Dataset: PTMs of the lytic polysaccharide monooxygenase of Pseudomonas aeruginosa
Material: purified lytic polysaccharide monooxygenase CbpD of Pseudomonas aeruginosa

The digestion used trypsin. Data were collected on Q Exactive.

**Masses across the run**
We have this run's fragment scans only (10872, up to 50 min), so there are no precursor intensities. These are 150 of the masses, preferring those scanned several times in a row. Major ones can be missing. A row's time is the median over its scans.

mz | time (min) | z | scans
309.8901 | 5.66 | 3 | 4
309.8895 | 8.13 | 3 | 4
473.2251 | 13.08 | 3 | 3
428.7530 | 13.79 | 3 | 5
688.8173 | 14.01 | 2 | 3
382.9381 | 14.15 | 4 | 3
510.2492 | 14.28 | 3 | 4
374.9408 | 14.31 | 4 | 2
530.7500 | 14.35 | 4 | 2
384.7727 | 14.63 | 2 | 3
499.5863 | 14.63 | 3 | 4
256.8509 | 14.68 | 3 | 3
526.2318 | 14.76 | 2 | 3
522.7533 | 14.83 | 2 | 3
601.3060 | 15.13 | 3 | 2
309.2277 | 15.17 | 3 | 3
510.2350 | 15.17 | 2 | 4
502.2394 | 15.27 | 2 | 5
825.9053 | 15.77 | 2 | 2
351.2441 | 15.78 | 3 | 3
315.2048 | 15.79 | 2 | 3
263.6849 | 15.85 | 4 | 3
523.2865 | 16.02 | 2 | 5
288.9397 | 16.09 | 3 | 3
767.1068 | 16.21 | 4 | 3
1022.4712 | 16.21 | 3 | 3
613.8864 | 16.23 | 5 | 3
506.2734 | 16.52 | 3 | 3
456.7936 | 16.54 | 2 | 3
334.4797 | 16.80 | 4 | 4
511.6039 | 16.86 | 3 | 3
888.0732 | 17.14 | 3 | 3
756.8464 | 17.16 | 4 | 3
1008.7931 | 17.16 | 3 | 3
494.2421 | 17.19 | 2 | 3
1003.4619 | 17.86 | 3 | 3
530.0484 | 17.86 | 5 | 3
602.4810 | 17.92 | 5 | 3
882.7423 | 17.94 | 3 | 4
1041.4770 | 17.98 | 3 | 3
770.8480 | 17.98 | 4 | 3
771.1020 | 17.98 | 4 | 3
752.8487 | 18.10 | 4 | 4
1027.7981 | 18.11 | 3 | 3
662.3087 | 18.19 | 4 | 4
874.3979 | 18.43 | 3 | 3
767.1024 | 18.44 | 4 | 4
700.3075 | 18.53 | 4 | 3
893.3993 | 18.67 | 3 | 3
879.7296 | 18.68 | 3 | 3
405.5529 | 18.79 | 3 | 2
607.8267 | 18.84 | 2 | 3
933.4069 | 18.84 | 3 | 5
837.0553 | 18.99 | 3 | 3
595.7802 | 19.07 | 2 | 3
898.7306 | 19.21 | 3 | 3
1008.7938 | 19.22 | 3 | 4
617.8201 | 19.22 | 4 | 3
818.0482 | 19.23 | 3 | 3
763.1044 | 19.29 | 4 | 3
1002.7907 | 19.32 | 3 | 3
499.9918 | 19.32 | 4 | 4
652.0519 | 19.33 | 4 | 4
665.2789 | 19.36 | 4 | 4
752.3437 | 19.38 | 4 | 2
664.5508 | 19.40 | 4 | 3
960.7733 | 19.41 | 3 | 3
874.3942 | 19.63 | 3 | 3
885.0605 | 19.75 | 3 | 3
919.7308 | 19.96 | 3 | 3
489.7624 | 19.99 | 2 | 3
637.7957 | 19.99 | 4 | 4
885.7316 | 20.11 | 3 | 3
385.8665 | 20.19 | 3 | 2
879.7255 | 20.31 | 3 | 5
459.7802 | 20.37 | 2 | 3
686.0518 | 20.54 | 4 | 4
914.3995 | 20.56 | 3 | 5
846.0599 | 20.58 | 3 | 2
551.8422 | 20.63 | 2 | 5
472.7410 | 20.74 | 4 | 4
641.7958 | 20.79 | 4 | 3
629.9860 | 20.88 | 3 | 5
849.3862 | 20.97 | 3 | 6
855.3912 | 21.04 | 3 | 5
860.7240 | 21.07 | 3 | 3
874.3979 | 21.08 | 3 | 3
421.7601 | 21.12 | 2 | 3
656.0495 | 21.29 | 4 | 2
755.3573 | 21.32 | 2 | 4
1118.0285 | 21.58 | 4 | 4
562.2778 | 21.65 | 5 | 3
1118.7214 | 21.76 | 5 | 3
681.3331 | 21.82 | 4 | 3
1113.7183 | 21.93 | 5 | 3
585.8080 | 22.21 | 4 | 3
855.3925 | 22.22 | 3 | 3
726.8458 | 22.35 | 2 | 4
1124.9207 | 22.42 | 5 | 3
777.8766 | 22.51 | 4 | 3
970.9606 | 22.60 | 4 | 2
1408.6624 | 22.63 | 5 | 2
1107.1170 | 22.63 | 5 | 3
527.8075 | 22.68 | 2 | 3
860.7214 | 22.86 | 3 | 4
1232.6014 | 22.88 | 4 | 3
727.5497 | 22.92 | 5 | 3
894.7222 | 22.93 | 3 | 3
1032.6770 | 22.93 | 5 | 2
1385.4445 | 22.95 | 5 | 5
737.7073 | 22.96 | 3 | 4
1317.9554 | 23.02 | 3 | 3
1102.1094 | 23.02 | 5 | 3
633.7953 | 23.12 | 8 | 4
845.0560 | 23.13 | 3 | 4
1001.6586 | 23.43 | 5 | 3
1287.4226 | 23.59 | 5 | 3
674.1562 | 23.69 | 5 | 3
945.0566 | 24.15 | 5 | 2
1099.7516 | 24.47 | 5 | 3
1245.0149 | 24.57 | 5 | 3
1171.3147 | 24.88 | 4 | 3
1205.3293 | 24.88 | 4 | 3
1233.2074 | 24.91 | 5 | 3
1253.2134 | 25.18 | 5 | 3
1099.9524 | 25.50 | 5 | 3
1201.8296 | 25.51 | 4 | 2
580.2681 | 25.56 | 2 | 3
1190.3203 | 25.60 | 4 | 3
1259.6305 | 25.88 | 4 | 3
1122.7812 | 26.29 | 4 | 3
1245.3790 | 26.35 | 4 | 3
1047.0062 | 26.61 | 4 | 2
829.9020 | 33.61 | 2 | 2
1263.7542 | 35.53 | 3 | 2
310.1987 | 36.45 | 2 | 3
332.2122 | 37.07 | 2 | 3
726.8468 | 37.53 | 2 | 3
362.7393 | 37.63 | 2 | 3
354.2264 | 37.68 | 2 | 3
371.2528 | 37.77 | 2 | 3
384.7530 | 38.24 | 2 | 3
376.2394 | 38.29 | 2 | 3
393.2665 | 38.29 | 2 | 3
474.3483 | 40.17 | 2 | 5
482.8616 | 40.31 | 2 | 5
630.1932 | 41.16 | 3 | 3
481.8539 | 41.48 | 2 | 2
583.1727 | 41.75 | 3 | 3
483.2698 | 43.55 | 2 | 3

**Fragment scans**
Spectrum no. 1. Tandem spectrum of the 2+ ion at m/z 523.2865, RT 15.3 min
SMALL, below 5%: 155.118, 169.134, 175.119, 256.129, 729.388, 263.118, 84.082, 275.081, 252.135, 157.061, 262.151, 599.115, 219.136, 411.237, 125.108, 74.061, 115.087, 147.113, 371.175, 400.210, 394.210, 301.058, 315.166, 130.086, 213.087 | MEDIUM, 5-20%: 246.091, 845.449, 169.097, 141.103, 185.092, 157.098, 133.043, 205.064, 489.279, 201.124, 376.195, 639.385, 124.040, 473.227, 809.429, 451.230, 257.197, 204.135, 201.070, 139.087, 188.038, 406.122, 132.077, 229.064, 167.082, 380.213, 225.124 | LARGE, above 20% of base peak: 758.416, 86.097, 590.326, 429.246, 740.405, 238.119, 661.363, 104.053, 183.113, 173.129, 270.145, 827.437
Interpretation: LSSPATLNSR
Estimated probability: 99%
Source protein: Trypsin (P00761, Sus scrofa), a common contaminant
Peaks accounted for: imm. T (74.06), imm. L/I (86.10), internal-PA-28 (141.10), internal-SP-28 (157.10), internal-SP-18 (167.08), internal-PA (169.10), a2 (173.13), y1 (175.12), b2-18 (183.11), internal-SP (185.09), b2 (201.12), internal-SPA-18 (238.12), internal-SPA (256.13), y2 (262.15), b3-18 (270.15), internal-LNS (315.17), y3 (376.20), y4 (489.28), y5 (590.33), y6 (661.36), y7-18 (740.41), y7 (758.42), y8-18 (827.44), y8 (845.45)

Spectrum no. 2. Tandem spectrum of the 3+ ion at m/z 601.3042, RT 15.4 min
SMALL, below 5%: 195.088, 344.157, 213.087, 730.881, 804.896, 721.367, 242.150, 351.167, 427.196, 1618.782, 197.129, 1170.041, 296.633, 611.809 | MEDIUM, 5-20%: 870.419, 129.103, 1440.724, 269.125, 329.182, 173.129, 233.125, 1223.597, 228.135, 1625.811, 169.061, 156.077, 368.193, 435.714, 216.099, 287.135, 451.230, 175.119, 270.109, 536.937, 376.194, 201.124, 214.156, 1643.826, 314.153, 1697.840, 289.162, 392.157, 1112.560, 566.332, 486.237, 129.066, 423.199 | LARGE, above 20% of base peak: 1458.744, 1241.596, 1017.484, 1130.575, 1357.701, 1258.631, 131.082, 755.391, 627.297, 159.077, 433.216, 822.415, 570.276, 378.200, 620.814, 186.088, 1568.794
Interpretation: SAGQTVQLFDKGHGSGGR
Estimated probability: 99%
Source protein: Renalase (GNQ48_16255, A0A071LDT6)
Peaks accounted for: internal-AG (129.07), a2 (131.08), b2 (159.08), internal-TV-28 (173.13), y1 (175.12), internal-GQ (186.09), internal-GH (195.09), internal-TV (201.12), internal-QL-28 (214.16), b3 (216.10), internal-VQ (228.14), internal-QL (242.15), internal-GQT-18 (269.13), internal-GQT (287.14), y3 (289.16), y7^2 (314.15), internal-QTV (329.18), b4 (344.16), y4 (376.19), y8^2 (378.20), b5-18 (427.20), y5 (433.22), y9^2 (435.71), y6 (570.28), y12-18^2 (620.81), y7 (627.30), y14-17^2 (721.37), y8 (755.39), y16^2 (822.42), y9 (870.42), y10 (1017.48), y11-18 (1112.56), y11 (1130.58), y12-17 (1241.60), y12 (1258.63), y13 (1357.70), y14-18 (1440.72), y14 (1458.74), y15-18 (1568.79), y16-18 (1625.81), y16 (1643.83), y17-17 (1697.84)

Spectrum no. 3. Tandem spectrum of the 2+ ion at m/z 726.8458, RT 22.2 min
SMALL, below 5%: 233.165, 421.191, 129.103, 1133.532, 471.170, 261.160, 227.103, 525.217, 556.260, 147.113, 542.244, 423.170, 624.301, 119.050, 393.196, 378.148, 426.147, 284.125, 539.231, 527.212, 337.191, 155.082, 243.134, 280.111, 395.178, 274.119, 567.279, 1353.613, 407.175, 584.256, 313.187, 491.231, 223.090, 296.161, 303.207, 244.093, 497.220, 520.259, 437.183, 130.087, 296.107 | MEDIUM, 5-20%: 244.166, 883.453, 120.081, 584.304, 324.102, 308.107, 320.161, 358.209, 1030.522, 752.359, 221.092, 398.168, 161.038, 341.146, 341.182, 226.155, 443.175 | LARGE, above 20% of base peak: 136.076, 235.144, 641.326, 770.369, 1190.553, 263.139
Interpretation: VYGCFLEGPENPK
Estimated probability: 99%
Source protein: Chitin-binding protein CbpD (cbpD, Q9I589) (or a close relative)
Peaks accounted for: imm. F (120.08), y1-18 (129.10), y1-17 (130.09), imm. Y (136.08), y1 (147.11), internal-GP (155.08), internal-GC (161.04), internal-YG (221.09), y2-18 (226.16), internal-PE (227.10), internal-FL-28 (233.17), a2 (235.14), internal-LE (243.13), internal-EN (244.09), y2 (244.17), internal-FL (261.16), b2 (263.14), internal-EGP (284.13), internal-GCF (308.11), b3 (320.16), internal-YGC (324.10), internal-PEN (341.15), y3-17 (341.18), y3 (358.21), a4 (395.18), internal-GPEN (398.17), internal-GCFL (421.19), b4 (423.17), internal-YGCF (471.17), y5 (584.30), y6-17 (624.30), y6 (641.33), y7-18 (752.36), y7 (770.37), y8 (883.45), y9 (1030.52), y10 (1133.53), y11 (1190.55), y12 (1353.61)

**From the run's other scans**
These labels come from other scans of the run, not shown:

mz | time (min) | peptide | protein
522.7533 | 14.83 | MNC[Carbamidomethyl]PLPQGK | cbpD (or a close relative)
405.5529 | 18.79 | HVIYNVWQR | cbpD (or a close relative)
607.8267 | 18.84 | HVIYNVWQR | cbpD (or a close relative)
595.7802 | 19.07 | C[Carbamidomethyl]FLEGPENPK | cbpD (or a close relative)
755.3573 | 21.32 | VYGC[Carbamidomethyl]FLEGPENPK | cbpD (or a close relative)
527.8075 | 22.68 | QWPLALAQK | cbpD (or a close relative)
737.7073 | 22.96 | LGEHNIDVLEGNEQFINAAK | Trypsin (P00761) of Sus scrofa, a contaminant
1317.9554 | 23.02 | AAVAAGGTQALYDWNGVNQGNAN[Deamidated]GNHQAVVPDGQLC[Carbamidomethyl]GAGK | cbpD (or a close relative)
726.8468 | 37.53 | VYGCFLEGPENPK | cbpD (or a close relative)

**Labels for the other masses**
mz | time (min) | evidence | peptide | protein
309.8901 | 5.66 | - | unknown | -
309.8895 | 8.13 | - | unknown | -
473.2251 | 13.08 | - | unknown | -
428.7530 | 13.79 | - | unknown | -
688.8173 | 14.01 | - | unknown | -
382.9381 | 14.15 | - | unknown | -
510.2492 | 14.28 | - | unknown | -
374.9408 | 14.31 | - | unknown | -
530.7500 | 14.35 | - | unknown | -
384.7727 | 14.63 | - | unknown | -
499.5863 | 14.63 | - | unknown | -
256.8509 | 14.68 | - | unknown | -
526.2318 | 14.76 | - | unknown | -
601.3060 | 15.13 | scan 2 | SAGQTVQLFDKGHGSGGR | Renalase (A0A071LDT6)
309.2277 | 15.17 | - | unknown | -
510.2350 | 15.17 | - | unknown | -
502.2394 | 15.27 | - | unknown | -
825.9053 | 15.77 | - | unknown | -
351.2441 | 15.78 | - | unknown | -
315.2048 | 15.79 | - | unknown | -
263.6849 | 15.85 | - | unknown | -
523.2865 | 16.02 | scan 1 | LSSPATLNSR | Trypsin (P00761) of Sus scrofa, a contaminant
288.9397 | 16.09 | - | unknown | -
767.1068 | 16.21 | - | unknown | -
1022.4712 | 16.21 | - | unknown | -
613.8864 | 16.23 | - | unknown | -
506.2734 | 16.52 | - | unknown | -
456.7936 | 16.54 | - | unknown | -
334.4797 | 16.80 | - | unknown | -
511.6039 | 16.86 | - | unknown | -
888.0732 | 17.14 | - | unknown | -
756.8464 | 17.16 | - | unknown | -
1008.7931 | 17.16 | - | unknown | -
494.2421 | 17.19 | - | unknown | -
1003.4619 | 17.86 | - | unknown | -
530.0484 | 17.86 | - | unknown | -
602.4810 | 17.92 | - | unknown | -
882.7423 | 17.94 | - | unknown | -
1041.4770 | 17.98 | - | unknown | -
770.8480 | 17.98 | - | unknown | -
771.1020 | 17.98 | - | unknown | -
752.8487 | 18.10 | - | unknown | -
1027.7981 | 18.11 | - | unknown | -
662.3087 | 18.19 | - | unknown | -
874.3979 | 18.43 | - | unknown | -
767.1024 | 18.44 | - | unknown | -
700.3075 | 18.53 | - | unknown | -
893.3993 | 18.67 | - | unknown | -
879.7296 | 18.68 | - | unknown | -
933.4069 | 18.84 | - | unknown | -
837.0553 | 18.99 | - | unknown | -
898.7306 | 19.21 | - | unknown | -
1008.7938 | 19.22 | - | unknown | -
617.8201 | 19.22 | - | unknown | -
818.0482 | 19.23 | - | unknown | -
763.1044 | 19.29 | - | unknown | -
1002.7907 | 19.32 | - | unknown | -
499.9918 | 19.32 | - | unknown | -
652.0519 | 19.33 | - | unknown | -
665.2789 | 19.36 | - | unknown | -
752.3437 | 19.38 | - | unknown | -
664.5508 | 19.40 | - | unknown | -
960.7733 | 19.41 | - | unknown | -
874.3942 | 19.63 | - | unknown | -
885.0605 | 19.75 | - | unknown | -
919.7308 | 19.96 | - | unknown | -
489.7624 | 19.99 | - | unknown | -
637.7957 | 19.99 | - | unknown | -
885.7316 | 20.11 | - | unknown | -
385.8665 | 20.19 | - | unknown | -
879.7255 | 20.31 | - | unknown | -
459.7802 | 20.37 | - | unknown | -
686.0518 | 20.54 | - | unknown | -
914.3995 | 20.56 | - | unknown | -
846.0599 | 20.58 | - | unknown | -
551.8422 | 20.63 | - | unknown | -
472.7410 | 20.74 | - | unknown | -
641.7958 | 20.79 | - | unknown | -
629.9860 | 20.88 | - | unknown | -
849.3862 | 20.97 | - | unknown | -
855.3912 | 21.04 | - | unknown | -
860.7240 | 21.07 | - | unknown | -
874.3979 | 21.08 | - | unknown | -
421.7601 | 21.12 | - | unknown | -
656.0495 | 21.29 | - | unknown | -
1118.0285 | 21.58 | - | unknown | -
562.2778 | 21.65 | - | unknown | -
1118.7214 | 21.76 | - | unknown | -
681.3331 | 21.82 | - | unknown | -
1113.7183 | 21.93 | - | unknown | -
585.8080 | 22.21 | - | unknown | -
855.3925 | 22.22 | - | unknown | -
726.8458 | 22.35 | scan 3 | VYGCFLEGPENPK | cbpD (or a close relative)
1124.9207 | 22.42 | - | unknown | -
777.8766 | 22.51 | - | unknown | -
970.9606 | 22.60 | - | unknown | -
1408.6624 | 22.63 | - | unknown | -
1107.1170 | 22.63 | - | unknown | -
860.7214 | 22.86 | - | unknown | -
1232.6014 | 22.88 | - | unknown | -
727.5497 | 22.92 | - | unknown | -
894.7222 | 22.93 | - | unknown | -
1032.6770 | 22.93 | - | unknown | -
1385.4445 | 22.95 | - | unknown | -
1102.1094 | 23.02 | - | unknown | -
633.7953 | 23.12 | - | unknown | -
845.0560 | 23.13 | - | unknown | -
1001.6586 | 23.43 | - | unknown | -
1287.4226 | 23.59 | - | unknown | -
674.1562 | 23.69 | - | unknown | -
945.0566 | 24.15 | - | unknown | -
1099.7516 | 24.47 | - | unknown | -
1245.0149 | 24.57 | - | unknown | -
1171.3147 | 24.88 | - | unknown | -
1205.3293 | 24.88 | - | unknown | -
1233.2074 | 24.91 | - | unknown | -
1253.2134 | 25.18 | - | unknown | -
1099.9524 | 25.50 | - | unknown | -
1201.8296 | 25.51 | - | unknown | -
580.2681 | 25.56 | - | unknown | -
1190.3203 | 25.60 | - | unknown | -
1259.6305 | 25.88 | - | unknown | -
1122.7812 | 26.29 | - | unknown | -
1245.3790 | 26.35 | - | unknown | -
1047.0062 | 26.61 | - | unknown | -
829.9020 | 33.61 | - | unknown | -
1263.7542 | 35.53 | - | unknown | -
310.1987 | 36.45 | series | likely a PEG-type polymer or detergent, one of a series with steps of C2H4O | -
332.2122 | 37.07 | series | likely a PEG-type polymer or detergent, one of a series with steps of C2H4O | -
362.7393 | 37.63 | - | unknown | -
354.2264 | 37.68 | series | likely a PEG-type polymer or detergent, one of a series with steps of C2H4O | -
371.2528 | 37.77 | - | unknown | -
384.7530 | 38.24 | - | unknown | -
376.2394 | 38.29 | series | likely a PEG-type polymer or detergent, one of a series with steps of C2H4O | -
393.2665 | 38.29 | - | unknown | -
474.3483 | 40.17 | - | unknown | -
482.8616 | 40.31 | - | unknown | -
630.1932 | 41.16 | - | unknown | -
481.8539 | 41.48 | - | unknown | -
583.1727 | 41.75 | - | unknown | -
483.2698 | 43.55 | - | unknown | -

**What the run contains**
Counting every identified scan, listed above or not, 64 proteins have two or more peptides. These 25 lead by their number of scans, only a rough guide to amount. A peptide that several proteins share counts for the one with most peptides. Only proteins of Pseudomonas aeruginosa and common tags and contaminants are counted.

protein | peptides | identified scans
Chitin-binding protein CbpD (cbpD, Q9I589) | 115 | 336
Uncharacterized HTH-type transcriptional regulator PA4778 (PA4778, Q9HV30) | 20 | 40
Trypsin (P00761, Sus scrofa), a common contaminant | 10 | 36
Cyanophycin synthetase (cphA, A0A0D6GP69) | 19 | 27
DUF2218 domain-containing protein (ALP65_01831, A0A072ZCR3) | 5 | 22
Dual-action ribosomal maturation protein DarP (darP, Q9HVU8) | 10 | 21
Renalase (GNQ48_16255, A0A071LDT6) | 11 | 18
Lipoamide acyltransferase component of branched-chain alpha-keto acid dehydrogenase complex (bkdB, Q9I1M0) | 11 | 15
tRNA (guanine-N(7)-)-methyltransferase (trmB, Q02U31) | 9 | 15
2,3-dehydroadipyl-CoA hydratase (paaF_2, A0A069Q781) | 9 | 14
Elongation factor Tu (tufA, P09591) | 7 | 14
Phenazine biosynthesis protein PhzA2 (phzA2, Q9I2J9) | 10 | 13
Probable RNA 2'-phosphotransferase (kptA, Q02V26) | 10 | 13
Small ribosomal subunit protein bS18 (rpsR, Q9HUN0) | 8 | 13
Small ribosomal subunit protein uS2 (rpsB, O82850) | 8 | 12
Small ribosomal subunit protein uS4 (rpsD, O52759) | 10 | 11
Elastase (lasB, Q02RJ6) | 9 | 11
Serine hydroxymethyltransferase 2 (glyA2, Q9I138) | 8 | 11
Small ribosomal subunit protein uS15 (rpsO, Q9HV58) | 7 | 11
Large ribosomal subunit protein bL17 (rplQ, O52761) | 9 | 10
Response regulator (mprA, A0A069QB76) | 7 | 10
Large ribosomal subunit protein uL13 (rplM, Q9HVY2) | 6 | 10
Small ribosomal subunit protein uS17 (rpsQ, Q9HWE4) | 8 | 9
Lysyl endopeptidase (prpL, Q02SZ7) | 6 | 9
DUF2470 domain-containing protein (CAZ10_21385, A0A0C7CZM7) | 6 | 8